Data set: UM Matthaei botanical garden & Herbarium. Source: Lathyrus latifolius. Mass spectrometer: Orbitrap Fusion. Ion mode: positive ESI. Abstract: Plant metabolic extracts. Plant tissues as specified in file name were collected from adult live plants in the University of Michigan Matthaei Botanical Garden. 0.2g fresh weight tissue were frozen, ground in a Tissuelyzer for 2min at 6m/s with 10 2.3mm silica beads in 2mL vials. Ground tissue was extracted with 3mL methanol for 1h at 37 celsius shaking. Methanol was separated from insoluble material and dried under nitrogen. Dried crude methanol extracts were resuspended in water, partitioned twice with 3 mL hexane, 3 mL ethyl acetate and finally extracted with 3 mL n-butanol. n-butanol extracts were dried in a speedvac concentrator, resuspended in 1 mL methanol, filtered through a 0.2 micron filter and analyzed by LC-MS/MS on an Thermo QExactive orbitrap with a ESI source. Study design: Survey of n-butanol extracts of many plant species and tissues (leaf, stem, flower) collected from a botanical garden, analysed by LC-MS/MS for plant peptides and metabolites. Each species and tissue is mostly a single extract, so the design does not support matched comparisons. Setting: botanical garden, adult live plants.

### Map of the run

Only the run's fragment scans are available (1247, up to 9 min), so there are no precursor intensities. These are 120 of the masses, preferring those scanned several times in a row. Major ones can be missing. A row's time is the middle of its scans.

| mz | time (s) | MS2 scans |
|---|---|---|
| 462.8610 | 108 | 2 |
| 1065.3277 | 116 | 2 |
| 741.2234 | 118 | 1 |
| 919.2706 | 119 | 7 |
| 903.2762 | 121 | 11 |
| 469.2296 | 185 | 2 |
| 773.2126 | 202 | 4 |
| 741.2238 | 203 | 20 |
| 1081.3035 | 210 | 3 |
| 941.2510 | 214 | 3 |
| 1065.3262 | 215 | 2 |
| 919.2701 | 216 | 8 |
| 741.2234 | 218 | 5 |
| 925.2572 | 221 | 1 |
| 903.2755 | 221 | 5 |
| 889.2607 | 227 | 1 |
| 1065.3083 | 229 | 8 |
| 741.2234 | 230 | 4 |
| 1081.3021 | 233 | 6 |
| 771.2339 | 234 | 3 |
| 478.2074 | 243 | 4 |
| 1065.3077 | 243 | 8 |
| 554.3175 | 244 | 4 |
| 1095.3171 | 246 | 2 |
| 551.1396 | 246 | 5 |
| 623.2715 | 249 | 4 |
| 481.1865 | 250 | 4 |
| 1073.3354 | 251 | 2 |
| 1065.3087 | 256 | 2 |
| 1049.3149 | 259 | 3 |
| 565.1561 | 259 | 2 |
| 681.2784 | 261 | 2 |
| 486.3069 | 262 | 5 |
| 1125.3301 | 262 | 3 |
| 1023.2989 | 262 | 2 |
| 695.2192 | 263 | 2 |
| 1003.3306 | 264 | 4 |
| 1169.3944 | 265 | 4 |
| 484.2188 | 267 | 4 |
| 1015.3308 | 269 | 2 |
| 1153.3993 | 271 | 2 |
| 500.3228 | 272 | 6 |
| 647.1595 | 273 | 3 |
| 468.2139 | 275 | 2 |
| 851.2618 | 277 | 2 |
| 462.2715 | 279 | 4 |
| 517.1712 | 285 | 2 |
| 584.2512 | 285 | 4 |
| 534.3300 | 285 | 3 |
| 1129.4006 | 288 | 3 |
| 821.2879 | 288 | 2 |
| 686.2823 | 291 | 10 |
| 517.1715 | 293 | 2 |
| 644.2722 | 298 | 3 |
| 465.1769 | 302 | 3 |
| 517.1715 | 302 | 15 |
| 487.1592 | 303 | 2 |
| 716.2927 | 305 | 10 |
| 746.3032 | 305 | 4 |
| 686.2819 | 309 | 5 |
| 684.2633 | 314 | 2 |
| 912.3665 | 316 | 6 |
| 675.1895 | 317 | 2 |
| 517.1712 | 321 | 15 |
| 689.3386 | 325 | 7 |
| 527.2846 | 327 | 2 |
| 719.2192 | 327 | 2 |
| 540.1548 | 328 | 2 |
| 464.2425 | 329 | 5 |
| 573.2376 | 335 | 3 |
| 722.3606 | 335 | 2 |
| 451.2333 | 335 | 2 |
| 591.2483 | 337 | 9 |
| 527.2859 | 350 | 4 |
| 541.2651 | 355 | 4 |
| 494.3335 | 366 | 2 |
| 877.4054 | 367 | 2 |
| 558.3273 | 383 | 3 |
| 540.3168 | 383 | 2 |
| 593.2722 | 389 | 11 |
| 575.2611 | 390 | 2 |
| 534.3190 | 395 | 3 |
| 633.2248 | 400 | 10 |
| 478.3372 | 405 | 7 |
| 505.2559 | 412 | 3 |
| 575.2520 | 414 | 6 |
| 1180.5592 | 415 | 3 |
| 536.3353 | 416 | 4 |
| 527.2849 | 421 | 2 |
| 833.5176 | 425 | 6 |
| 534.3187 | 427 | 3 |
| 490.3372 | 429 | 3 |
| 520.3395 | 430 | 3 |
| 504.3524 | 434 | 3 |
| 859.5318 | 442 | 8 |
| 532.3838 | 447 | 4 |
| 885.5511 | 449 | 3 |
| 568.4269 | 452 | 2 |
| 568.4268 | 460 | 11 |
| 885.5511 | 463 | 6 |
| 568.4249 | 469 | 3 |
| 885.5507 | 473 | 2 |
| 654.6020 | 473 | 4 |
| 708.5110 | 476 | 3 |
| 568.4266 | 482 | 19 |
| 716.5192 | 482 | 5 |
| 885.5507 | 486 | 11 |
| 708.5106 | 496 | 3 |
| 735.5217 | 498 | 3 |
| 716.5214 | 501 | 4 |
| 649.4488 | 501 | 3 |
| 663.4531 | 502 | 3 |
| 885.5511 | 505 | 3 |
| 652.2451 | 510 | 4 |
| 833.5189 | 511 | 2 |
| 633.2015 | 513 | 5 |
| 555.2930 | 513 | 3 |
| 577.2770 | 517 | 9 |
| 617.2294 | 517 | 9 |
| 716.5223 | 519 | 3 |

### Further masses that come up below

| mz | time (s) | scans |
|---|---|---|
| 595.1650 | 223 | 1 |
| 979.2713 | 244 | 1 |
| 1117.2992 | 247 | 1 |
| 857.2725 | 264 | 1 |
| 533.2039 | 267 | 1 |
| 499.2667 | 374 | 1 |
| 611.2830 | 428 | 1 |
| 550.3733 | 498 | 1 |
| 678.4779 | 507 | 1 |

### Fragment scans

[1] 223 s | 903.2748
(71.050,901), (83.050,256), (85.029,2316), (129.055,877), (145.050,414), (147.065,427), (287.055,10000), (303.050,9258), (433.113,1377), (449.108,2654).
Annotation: [M+H]+ of C39H50O24; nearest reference CC1OC(OCC2OC(Oc3c(-c4ccc(O)cc4)oc4cc(OC5OC(CO)C(O)C(O)C5OC5OC(C)C(O)C(O)C5O)cc(O)c4c3=O)C(O)C(O)C2O)C(O)C(O)C1O, or a close isomer.
Peak formulas, by exact mass: 71.050 C4H7O+; 85.029 C4H5O2+; 129.055 C6H9O3+; 147.065 C6H11O4+; 287.055 C15H11O6+; 449.108 C21H21O11+

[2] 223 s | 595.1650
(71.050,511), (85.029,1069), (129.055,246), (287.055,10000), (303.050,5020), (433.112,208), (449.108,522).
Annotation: Level 2: Quercetin-3,7-O-alpha-L-dirhamnopyranoside | C27H30O15 | [M+H]+ | CC1OC(Oc2cc(O)c3c(=O)c(OC4OC(C)C(O)C(O)C4O)c(-c4ccc(O)c(O)c4)oc3c2)C(O)C(O)C1O The isomer Luteolin 7-rutinoside (CC1OC(OCC2OC(Oc3cc(O)c4c(=O)cc(-c5ccc(O)c(O)c5)oc4c3)C(O)C(O)C2O)C(O)C(O)C1O) fits about as well. Belongs to Phenylpropanoids and polyketides / Flavonoids.
Peak formulas, by exact mass: 71.050 C4H7O+; 85.029 C4H5O2+; 129.055 C6H9O3+; 287.055 C15H11O6+; 303.050 C15H11O7+; 433.112 C21H21O10+; 449.108 C21H21O11+

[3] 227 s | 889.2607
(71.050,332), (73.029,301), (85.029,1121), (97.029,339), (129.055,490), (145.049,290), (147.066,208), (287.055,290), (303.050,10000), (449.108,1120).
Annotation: Tentatively CC1OC(OCC2OC(Oc3c(-c4ccc(O)c(O)c4)oc4cc(OC5OC(C)C(O)C(O)C5O)cc(O)c4c3=O)C(OC3OCC(O)C(O)C3O)C(O)C2O)C(O)C(O)C1O or a related isomer (C38H48O24, [M+H]+). Estimated probability 0.52. Class: Flavonoids.
Peak formulas, by exact mass: 85.029 C4H5O2+; 129.055 C6H9O3+; 303.050 C15H11O7+; 449.108 C21H21O11+

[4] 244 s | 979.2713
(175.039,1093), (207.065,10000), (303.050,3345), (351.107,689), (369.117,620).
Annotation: Tentatively COc1cc(C=CC(=O)OCC2OC(OC3C(Oc4c(-c5ccc(O)c(O)c5)oc5cc(OC6OC(C)C(O)C(O)C6O)cc(O)c5c4=O)OC(CO)C(O)C3O)C(O)C(O)C2O)cc(OC)c1O or a related isomer (C44H50O25, [M+H]+). Estimated probability 0.52. Class: Flavonoids.
Peak formulas, by exact mass: 175.039 C10H7O3+; 207.065 C11H11O4+; 303.050 C15H11O7+; 351.107 C17H19O8+; 369.117 C17H21O9+

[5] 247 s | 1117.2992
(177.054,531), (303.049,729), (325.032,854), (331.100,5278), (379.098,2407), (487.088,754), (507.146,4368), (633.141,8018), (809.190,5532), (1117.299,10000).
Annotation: Tentatively COc1cc(C=CC(=O)OC2C(OC3C(Oc4cc(O)c5c(=O)c(OC6OC(COC7OC(C)C(O)C(O)C7O)C(O)C(O)C6O)c(-c6ccc(O)cc6)oc5c4)OC(CO)C(O)C3O)OC(CO)C(O)C2O)ccc1O or a related isomer (C49H58O28, [M+Na]+). Estimated probability 0.50.
Peak formulas, by exact mass: 177.054 C10H9O3+; 325.032 C15H10NaO7+; 331.100 C12H20NaO9+; 379.098 C25H15O4+; 1117.299 C49H58NaO28+ precursor
Chance of each structure for C49H58O28 [M+Na]+: COc1cc(C=CC(=O)OC2C(OC3C(Oc4cc(O)c5c(=O)c(OC6OC(COC7OC(C)C(O)C(O)C7O)C(O)C(O)C6O)c(-c6ccc(O)cc6)oc5c4)OC(CO)C(O)C3O)OC(CO)C(O)C2O)ccc1O: 13%; COc1cc(C=CC(=O)OCC2OC(Oc3cc(O)c4c(=O)c(OC5OC(COC6OC(C)C(O)C(O)C6O)C(OC6OC(CO)C(O)C(O)C6O)C(O)C5O)c(-c5ccc(O)cc5)oc4c3)C(O)C(O)C2O)ccc1O: 11%; COc1cc(C=CC(=O)OC2C(O)C(CO)OC(Oc3cc(O)c4c(=O)c(OC5OC(COC6OC(C)C(O)C(O)C6O)C(OC6OC(CO)C(O)C(O)C6O)C(O)C5O)c(-c5ccc(O)cc5)oc4c3)C2O)ccc1O: 7%; COc1cc(C=CC(=O)OC2C(Oc3cc(O)c4c(=O)c(OC5OC(COC6OC(C)C(O)C(O)C6O)C(OC6OC(CO)C(O)C(O)C6O)C(O)C5O)c(-c5ccc(O)cc5)oc4c3)OC(CO)C(O)C2O)ccc1O: 4%; other: 65%

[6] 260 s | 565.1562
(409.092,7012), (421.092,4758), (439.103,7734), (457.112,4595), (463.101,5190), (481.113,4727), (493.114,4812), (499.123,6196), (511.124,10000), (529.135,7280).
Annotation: Schaftoside, O=c1cc(-c2ccc(O)cc2)oc2c(C3OCC(O)C(O)C3O)c(O)c(C3OC(CO)C(O)C(O)C3O)c(O)c12 or a close isomer (C26H28O14, [M+H]+). Estimated probability 0.94.
Peak formulas, by exact mass: 421.092 C23H17O8+; 439.103 C23H19O9+; 457.112 C23H21O10+; 463.101 C25H19O9+; 481.113 C25H21O10+; 493.114 C26H21O10+; 499.123 C25H23O11+; 511.124 C26H23O11+ (loss of 3 H2O); 529.135 C26H25O12+ (loss of 2 H2O)
Chance of each structure for C26H28O14 [M+H]+: Schaftoside, O=c1cc(-c2ccc(O)cc2)oc2c(C3OCC(O)C(O)C3O)c(O)c(C3OC(CO)C(O)C(O)C3O)c(O)c12: 12%; Isoschaftoside, O=c1cc(-c2ccc(O)cc2)oc2c(C3OC(CO)C(O)C(O)C3O)c(O)c(C3OCC(O)C(O)C3O)c(O)c12: 9%; other: 79%

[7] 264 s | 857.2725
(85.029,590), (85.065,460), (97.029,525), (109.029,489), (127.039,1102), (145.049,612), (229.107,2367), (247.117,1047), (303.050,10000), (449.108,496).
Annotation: Tentatively CCC(C)C(=O)OC1C(Oc2cc(O)c3c(=O)c(OC4OC(CO)C(O)C(O)C4O)c(-c4ccc(O)c(O)c4)oc3c2)OC(C)C(O)C1OC1OC(CO)C(O)C(O)C1O or a related isomer (C38H48O22, [M+H]+). Estimated probability 0.51. Class: Flavonoids.
Peak formulas, by exact mass: 85.029 C4H5O2+; 85.065 C5H9O+; 97.029 C5H5O2+; 109.029 C6H5O2+; 127.039 C6H7O3+; 145.049 C6H9O4+; 229.107 C11H17O5+; 303.050 C15H11O7+; 449.108 C21H21O11+

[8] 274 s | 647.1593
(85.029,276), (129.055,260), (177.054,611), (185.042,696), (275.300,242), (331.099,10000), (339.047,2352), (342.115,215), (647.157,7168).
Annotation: [M+Na]+ of C28H32O16; probably isorhamnetin-3-O-rutinoside, COc1cc(-c2oc3cc(O)cc(O)c3c(=O)c2OC2OC(COC3OC(C)C(O)C(O)C3O)C(O)C(O)C2O)ccc1O or a near isomer. Estimated probability 0.86. Class: Flavonoids.
Peak formulas, by exact mass: 177.054 C10H9O3+; 185.042 C6H10NaO5+; 331.099 C12H20NaO9+; 339.047 C16H12NaO7+; 647.157 C28H32NaO16+ precursor

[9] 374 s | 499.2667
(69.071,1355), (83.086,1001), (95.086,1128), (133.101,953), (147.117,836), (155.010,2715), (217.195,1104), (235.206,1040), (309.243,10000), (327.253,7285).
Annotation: A weak lead: LPG 16:1;O, C22H43O10P, [M+H]+. Estimated probability 0.51.
Peak formulas, by exact mass: 69.071 C5H9+; 83.086 C6H11+; 95.086 C7H11+; 133.101 C10H13+; 147.117 C11H15+; 155.010 C3H8O5P+; 217.195 C16H25+; 235.206 C16H27O+; 309.243 C19H33O3+; 327.253 C19H35O4+

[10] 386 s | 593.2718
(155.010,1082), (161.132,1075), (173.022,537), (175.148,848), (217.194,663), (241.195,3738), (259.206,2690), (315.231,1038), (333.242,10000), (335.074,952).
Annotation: Probably LPI 18:4, C27H45O12P, as [M+H]+. Estimated probability 0.83.
Peak formulas, by exact mass: 155.010 C3H8O5P+; 161.132 C12H17+; 173.022 C3H10O6P+; 175.148 C13H19+; 241.195 C18H25+; 259.206 C18H27O+; 315.231 C21H31O2+; 333.242 C21H33O3+; 335.074 C9H20O11P+

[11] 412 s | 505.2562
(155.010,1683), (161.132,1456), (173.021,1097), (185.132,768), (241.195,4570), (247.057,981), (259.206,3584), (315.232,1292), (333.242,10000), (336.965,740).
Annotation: Probably LPG 18:4, C24H41O9P, as [M+H]+. Estimated probability 0.82.
Peak formulas, by exact mass: 155.010 C3H8O5P+; 161.132 C12H17+; 173.021 C3H10O6P+; 185.132 C14H17+; 241.195 C18H25+; 247.057 C6H16O8P+; 259.206 C18H27O+; 315.232 C21H31O2+; 333.242 C21H33O3+

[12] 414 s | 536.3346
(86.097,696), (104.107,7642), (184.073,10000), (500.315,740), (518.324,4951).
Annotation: A weak lead: LPC 18:2;O, C26H50NO8P, [M+H]+. Estimated probability 0.94.
Peak formulas, by exact mass: 86.097 C5H12N+; 104.107 C5H14NO+; 184.073 C5H15NO4P+; 500.315 C26H47NO6P+ (loss of 2 H2O); 518.324 C26H49NO7P+ (loss of H2O)

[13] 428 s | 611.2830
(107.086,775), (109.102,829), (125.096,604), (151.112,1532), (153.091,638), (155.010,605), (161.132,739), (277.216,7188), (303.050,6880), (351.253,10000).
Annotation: A weak lead: PI 18:2, C27H47O13P, [M+H]+. A better scan would help confirm this. Estimated probability 0.51.
Peak formulas, by exact mass: 107.086 C8H11+; 109.102 C8H13+; 125.096 C8H13O+; 151.112 C10H15O+; 153.091 C9H13O2+; 161.132 C12H17+; 277.216 C18H29O2+; 303.050 C15H11O7+; 351.253 C21H35O4+

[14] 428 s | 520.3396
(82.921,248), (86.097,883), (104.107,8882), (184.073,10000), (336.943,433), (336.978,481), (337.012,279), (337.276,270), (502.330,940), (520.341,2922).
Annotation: Fragments are those of a lysophosphatidylcholine. Mass fits LPC 18:2, C26H50NO7P, as [M+H]+. The chain is known only by its carbons and double bonds.
Peak formulas, by exact mass: 86.097 C5H12N+; 104.107 C5H14NO+; 184.073 C5H15NO4P+; 502.330 C26H49NO6P+ (loss of H2O); 520.341 C26H51NO7P+ precursor

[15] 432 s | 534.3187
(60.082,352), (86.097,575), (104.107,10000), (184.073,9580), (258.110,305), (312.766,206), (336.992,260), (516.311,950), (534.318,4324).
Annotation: Probably PC 18:2, C26H48NO8P, as [M+H]+. Estimated probability 0.88.
Peak formulas, by exact mass: 86.097 C5H12N+; 104.107 C5H14NO+; 184.073 C5H15NO4P+; 516.311 C26H47NO7P+ (loss of H2O); 534.318 C26H49NO8P+ precursor

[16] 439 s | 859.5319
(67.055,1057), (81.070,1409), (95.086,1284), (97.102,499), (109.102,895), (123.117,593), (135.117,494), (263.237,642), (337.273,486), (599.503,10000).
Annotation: A weak lead: PI 36:4, C45H79O13P, [M+H]+. Estimated probability 0.70.
Peak formulas, by exact mass: 67.055 C5H7+; 81.070 C6H9+; 95.086 C7H11+; 97.102 C7H13+; 109.102 C8H13+; 123.117 C9H15+; 135.117 C10H15+; 263.237 C18H31O+; 337.273 C21H37O3+; 599.503 C39H67O4+

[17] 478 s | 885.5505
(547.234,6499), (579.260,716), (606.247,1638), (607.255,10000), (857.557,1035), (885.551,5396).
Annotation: Tentatively Pheophytin-b, C=Cc1c(C)c2cc3nc(c4c5[nH]c(cc6nc(cc1[nH]2)C(C=O)=C6CC)c(C)c5C(=O)C4C(=O)OC)C(CCC(=O)OCC=C(C)CCCC(C)CCCC(C)CCCC(C)C)C3C or a related isomer (C55H72N4O6, [M+H]+). Estimated probability 0.67. Class: Tetrapyrroles and derivatives.
Peak formulas, by exact mass: 547.234 C33H31N4O4+; 579.260 C34H35N4O5+; 606.247 C35H34N4O6+•; 607.255 C35H35N4O6+; 857.557 C54H73N4O5+ (loss of CO); 885.551 C55H73N4O6+ precursor

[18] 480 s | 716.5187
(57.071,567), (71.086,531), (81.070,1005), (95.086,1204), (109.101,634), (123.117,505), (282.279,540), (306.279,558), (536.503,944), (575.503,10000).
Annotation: [M+H]+ of PE 34:2, C39H74NO8P (rule-based lipid annotation).
Peak formulas, by exact mass: 57.071 C4H9+; 71.086 C5H11+; 81.070 C6H9+; 95.086 C7H11+; 109.101 C8H13+; 123.117 C9H15+; 282.279 C18H36NO+; 306.279 C20H36NO+; 536.503 C34H66NO3+; 575.503 C37H67O4+

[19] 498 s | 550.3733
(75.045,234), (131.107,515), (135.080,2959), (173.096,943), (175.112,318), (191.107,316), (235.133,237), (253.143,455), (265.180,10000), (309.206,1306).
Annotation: [M+NH4]+ of C31H48O7; best candidate, uncertain: CCCCOCCOCC(O)COc1ccc(C(C)(C)c2ccc(OCC(O)COCCCC)cc2)cc1. Estimated probability 0.65. Class: Benzene and substituted derivatives.
Peak formulas, by exact mass: 131.107 C7H15O2+; 135.080 C9H11O+; 173.096 C12H13O+; 253.143 C14H21O4+; 265.180 C16H25O3+; 309.206 C18H29O4+
Chance of each structure for C31H48O7 [M+NH4]+: CCCCOCCOCC(O)COc1ccc(C(C)(C)c2ccc(OCC(O)COCCCC)cc2)cc1: 65%; CC(C)COCCOCC(O)COc1ccc(C(C)(C)c2ccc(OCC(O)COCC(C)C)cc2)cc1 (in silico): 3%; other: 32%

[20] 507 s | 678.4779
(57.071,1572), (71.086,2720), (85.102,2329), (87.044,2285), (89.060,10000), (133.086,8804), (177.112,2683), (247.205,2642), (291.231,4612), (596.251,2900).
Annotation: Tentatively CCCCCCCCCc1ccc(OCCOCCOCCOCCOCCOCCOCCOCCOCCOCCO)cc1 or a related isomer (C35H64O11, [M+NH4]+). Estimated probability 0.52.
Peak formulas, by exact mass: 57.071 C4H9+; 71.086 C5H11+; 85.102 C6H13+; 87.044 C4H7O2+; 89.060 C4H9O2+; 133.086 C6H13O3+; 177.112 C8H17O4+; 247.205 C17H27O+; 291.231 C19H31O2+
Chance of each structure for C35H64O11 [M+NH4]+: CCCCCCCCCc1ccc(OCCOCCOCCOCCOCCOCCOCCOCCOCCOCCO)cc1: 17%; CCCCCCC(C)(C)c1ccc(OCCOCCOCCOCCOCCOCCOCCOCCOCCOCCO)cc1: 14%; CC(C)CC(C)CC(C)c1ccc(OCCOCCOCCOCCOCCOCCOCCOCCOCCOCCO)cc1: 6%; other: 63%

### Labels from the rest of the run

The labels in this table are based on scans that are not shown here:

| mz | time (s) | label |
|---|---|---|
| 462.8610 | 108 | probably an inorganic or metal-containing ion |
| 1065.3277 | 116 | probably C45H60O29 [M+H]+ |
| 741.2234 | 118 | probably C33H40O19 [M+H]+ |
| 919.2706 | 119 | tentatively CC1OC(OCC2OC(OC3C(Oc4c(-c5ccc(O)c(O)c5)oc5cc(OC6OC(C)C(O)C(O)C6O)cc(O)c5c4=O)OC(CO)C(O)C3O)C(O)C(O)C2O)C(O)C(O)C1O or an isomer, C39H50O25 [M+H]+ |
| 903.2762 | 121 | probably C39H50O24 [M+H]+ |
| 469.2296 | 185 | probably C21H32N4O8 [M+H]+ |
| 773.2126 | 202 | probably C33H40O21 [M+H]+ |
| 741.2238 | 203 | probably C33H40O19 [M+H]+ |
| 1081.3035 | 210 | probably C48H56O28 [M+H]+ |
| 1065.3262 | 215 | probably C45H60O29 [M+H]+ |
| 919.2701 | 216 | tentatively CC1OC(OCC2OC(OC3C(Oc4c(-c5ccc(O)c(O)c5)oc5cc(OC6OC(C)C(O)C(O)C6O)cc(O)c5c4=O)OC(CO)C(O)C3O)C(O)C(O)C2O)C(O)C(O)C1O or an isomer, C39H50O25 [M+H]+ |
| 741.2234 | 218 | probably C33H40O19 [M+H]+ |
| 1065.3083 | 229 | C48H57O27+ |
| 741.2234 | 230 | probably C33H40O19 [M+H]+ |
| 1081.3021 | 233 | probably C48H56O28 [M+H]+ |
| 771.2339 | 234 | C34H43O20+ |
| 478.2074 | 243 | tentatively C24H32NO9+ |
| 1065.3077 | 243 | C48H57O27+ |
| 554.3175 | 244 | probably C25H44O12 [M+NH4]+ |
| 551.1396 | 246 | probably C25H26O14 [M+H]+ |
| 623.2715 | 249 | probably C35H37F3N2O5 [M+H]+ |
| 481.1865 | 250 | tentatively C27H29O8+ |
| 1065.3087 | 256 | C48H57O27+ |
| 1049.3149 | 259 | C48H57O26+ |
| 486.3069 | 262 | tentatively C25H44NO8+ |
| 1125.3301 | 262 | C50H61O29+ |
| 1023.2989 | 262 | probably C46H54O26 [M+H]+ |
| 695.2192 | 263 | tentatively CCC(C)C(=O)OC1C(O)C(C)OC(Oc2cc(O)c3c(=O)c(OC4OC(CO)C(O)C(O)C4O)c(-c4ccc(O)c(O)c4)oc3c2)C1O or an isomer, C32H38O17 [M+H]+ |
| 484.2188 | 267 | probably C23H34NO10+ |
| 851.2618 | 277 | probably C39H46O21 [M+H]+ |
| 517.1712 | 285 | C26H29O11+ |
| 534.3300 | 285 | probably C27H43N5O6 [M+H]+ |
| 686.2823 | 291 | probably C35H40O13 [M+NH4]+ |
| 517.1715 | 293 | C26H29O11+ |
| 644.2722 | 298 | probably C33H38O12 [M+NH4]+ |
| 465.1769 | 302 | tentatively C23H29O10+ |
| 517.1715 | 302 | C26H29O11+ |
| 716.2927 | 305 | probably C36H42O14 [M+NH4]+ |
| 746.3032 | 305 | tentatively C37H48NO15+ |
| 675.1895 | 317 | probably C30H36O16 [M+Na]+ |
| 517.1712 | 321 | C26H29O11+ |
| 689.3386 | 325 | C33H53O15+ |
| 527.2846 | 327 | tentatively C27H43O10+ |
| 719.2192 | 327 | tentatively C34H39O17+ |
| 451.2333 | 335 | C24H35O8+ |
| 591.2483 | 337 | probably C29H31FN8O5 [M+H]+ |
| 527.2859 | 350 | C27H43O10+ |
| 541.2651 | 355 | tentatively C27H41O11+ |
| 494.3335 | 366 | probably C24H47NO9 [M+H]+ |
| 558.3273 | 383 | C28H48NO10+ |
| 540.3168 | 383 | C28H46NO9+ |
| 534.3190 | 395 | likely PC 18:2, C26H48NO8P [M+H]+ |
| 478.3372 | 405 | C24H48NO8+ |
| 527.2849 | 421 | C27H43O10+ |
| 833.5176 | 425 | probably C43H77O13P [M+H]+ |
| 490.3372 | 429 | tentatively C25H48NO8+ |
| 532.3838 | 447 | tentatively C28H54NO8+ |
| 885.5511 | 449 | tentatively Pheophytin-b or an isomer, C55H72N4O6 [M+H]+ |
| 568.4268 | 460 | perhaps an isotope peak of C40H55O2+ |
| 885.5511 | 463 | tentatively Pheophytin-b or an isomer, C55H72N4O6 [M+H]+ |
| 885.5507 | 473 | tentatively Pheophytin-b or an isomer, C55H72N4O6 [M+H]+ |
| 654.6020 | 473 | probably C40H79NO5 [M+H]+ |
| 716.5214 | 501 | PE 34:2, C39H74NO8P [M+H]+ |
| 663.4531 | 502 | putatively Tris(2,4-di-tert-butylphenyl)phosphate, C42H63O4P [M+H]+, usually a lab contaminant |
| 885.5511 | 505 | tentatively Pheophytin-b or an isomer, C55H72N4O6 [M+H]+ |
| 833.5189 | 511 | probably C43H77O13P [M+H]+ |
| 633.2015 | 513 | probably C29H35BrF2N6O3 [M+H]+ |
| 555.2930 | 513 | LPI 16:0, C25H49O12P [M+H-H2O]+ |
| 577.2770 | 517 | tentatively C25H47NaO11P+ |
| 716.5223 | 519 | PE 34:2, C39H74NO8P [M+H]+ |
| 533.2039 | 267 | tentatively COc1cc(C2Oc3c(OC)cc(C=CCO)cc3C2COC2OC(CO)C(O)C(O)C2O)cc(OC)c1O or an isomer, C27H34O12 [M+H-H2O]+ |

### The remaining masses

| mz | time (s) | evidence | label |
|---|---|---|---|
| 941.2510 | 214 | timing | probably [M+Na]+ of the molecule that gives 919.2701 (C39H50O25) |
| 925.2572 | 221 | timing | probably [M+Na]+ of the molecule that gives 903.2755 (C39H50O24) |
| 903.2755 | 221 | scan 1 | tentatively CC1OC(OCC2OC(Oc3c(-c4ccc(O)cc4)oc4cc(OC5OC(CO)C(O)C(O)C5OC5OC(C)C(O)C(O)C5O)cc(O)c4c3=O)C(O)C(O)C2O)C(O)C(O)C1O or an isomer, C39H50O24 [M+H]+ |
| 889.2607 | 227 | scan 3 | tentatively CC1OC(OCC2OC(Oc3c(-c4ccc(O)c(O)c4)oc4cc(OC5OC(C)C(O)C(O)C5O)cc(O)c4c3=O)C(OC3OCC(O)C(O)C3O)C(O)C2O)C(O)C(O)C1O or an isomer, C38H48O24 [M+H]+ |
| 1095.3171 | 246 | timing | probably [M+H]+ of the molecule that gives 1117.2992 (C49H58O28) |
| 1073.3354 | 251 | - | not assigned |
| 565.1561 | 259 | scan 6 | Schaftoside or an isomer, C26H28O14 [M+H]+ |
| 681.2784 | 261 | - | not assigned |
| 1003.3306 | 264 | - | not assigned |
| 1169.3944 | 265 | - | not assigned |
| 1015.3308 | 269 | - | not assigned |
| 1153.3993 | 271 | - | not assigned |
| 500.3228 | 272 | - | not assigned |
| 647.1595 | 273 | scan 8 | likely isorhamnetin-3-O-rutinoside or an isomer, C28H32O16 [M+Na]+ |
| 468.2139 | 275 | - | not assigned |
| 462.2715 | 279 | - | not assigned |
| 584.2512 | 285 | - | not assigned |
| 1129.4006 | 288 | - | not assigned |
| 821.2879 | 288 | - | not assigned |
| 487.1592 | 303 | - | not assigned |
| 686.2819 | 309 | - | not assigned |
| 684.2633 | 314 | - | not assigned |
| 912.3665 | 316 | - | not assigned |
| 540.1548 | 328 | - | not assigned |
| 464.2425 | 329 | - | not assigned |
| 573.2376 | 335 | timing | probably [M+H-H2O]+ of the molecule that gives 591.2483 (C29H31FN8O5) |
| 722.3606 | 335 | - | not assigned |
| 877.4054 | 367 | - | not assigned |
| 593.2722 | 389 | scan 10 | likely LPI 18:4, C27H45O12P [M+H]+ |
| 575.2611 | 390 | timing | probably [M+H-H2O]+ of the molecule that gives 593.2722 (likely LPI 18:4) |
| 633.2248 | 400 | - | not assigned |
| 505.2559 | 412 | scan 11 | likely LPG 18:4, C24H41O9P [M+H]+ |
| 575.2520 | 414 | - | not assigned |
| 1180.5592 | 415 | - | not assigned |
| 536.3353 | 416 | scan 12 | tentatively LPC 18:2;O, C26H50NO8P [M+H]+ |
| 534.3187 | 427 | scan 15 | likely PC 18:2, C26H48NO8P [M+H]+ |
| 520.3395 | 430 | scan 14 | LPC 18:2, C26H50NO7P [M+H]+ |
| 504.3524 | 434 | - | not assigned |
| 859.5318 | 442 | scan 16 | tentatively PI 36:4, C45H79O13P [M+H]+ |
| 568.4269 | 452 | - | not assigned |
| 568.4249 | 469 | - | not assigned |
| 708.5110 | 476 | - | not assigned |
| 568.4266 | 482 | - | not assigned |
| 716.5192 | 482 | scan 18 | PE 34:2, C39H74NO8P [M+H]+ |
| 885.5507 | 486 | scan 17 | tentatively Pheophytin-b or an isomer, C55H72N4O6 [M+H]+ |
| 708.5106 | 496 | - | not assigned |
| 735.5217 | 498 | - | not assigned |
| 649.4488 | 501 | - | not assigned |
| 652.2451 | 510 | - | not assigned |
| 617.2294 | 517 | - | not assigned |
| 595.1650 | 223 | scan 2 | putatively Quercetin-3,7-O-alpha-L-dirhamnopyranoside or an isomer, C27H30O15 [M+H]+ |
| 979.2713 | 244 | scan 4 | tentatively COc1cc(C=CC(=O)OCC2OC(OC3C(Oc4c(-c5ccc(O)c(O)c5)oc5cc(OC6OC(C)C(O)C(O)C6O)cc(O)c5c4=O)OC(CO)C(O)C3O)C(O)C(O)C2O)cc(OC)c1O or an isomer, C44H50O25 [M+H]+ |
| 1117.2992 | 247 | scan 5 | tentatively COc1cc(C=CC(=O)OC2C(OC3C(Oc4cc(O)c5c(=O)c(OC6OC(COC7OC(C)C(O)C(O)C7O)C(O)C(O)C6O)c(-c6ccc(O)cc6)oc5c4)OC(CO)C(O)C3O)OC(CO)C(O)C2O)ccc1O or an isomer, C49H58O28 [M+Na]+ |
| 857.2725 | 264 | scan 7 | tentatively CCC(C)C(=O)OC1C(Oc2cc(O)c3c(=O)c(OC4OC(CO)C(O)C(O)C4O)c(-c4ccc(O)c(O)c4)oc3c2)OC(C)C(O)C1OC1OC(CO)C(O)C(O)C1O or an isomer, C38H48O22 [M+H]+ |
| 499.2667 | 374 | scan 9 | tentatively LPG 16:1;O, C22H43O10P [M+H]+ |
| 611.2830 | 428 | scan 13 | tentatively PI 18:2, C27H47O13P [M+H]+ |
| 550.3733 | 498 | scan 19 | tentatively CCCCOCCOCC(O)COc1ccc(C(C)(C)c2ccc(OCC(O)COCCCC)cc2)cc1, C31H48O7 [M+NH4]+, usually a lab contaminant |
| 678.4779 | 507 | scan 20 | tentatively CCCCCCCCCc1ccc(OCCOCCOCCOCCOCCOCCOCCOCCOCCOCCO)cc1 or an isomer, C35H64O11 [M+NH4]+, usually a lab contaminant |

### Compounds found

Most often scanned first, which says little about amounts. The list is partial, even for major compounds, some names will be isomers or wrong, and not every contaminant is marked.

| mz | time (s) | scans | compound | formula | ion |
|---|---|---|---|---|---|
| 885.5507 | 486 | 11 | tentatively Pheophytin-b or an isomer | C55H72N4O6 | [M+H]+ |
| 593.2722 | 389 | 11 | likely LPI 18:4 | C27H45O12P | [M+H]+ |
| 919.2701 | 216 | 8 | tentatively CC1OC(OCC2OC(OC3C(Oc4c(-c5ccc(O)c(O)c5)oc5cc(OC6OC(C)C(O)C(O)C6O)cc(O)c5c4=O)OC(CO)C(O)C3O)C(O)C(O)C2O)C(O)C(O)C1O or an isomer | C39H50O25 | [M+H]+ |
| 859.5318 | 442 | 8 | tentatively PI 36:4 | C45H79O13P | [M+H]+ |
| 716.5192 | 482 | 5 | PE 34:2 | C39H74NO8P | [M+H]+ |
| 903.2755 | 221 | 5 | tentatively CC1OC(OCC2OC(Oc3c(-c4ccc(O)cc4)oc4cc(OC5OC(CO)C(O)C(O)C5OC5OC(C)C(O)C(O)C5O)cc(O)c4c3=O)C(O)C(O)C2O)C(O)C(O)C1O or an isomer | C39H50O24 | [M+H]+ |
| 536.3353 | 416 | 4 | tentatively LPC 18:2;O | C26H50NO8P | [M+H]+ |
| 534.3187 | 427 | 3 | likely PC 18:2 | C26H48NO8P | [M+H]+ |
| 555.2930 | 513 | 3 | LPI 16:0 | C25H49O12P | [M+H-H2O]+ |
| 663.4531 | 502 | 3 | putatively Tris(2,4-di-tert-butylphenyl)phosphate, usually a lab contaminant | C42H63O4P | [M+H]+ |
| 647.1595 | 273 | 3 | likely isorhamnetin-3-O-rutinoside or an isomer | C28H32O16 | [M+Na]+ |
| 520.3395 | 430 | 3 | LPC 18:2 | C26H50NO7P | [M+H]+ |
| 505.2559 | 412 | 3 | likely LPG 18:4 | C24H41O9P | [M+H]+ |
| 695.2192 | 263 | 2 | tentatively CCC(C)C(=O)OC1C(O)C(C)OC(Oc2cc(O)c3c(=O)c(OC4OC(CO)C(O)C(O)C4O)c(-c4ccc(O)c(O)c4)oc3c2)C1O or an isomer | C32H38O17 | [M+H]+ |
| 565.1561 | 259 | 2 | Schaftoside or an isomer | C26H28O14 | [M+H]+ |
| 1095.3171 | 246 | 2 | tentatively COc1cc(C=CC(=O)OC2C(OC3C(Oc4cc(O)c5c(=O)c(OC6OC(COC7OC(C)C(O)C(O)C7O)C(O)C(O)C6O)c(-c6ccc(O)cc6)oc5c4)OC(CO)C(O)C3O)OC(CO)C(O)C2O)ccc1O or an isomer | C49H58O28 | probably [M+H]+ |
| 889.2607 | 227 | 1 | tentatively CC1OC(OCC2OC(Oc3c(-c4ccc(O)c(O)c4)oc4cc(OC5OC(C)C(O)C(O)C5O)cc(O)c4c3=O)C(OC3OCC(O)C(O)C3O)C(O)C2O)C(O)C(O)C1O or an isomer | C38H48O24 | [M+H]+ |
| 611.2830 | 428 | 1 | tentatively PI 18:2 | C27H47O13P | [M+H]+ |
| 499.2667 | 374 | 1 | tentatively LPG 16:1;O | C22H43O10P | [M+H]+ |
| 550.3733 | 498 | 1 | tentatively CCCCOCCOCC(O)COc1ccc(C(C)(C)c2ccc(OCC(O)COCCCC)cc2)cc1, usually a lab contaminant | C31H48O7 | [M+NH4]+ |
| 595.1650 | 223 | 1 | putatively Quercetin-3,7-O-alpha-L-dirhamnopyranoside or an isomer | C27H30O15 | [M+H]+ |
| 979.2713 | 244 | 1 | tentatively COc1cc(C=CC(=O)OCC2OC(OC3C(Oc4c(-c5ccc(O)c(O)c5)oc5cc(OC6OC(C)C(O)C(O)C6O)cc(O)c5c4=O)OC(CO)C(O)C3O)C(O)C(O)C2O)cc(OC)c1O or an isomer | C44H50O25 | [M+H]+ |
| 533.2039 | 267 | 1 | tentatively COc1cc(C2Oc3c(OC)cc(C=CCO)cc3C2COC2OC(CO)C(O)C(O)C2O)cc(OC)c1O or an isomer | C27H34O12 | [M+H-H2O]+ |
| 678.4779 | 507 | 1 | tentatively CCCCCCCCCc1ccc(OCCOCCOCCOCCOCCOCCOCCOCCOCCOCCO)cc1 or an isomer, usually a lab contaminant | C35H64O11 | [M+NH4]+ |
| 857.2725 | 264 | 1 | tentatively CCC(C)C(=O)OC1C(Oc2cc(O)c3c(=O)c(OC4OC(CO)C(O)C(O)C4O)c(-c4ccc(O)c(O)c4)oc3c2)OC(C)C(O)C1OC1OC(CO)C(O)C(O)C1O or an isomer | C38H48O22 | [M+H]+ |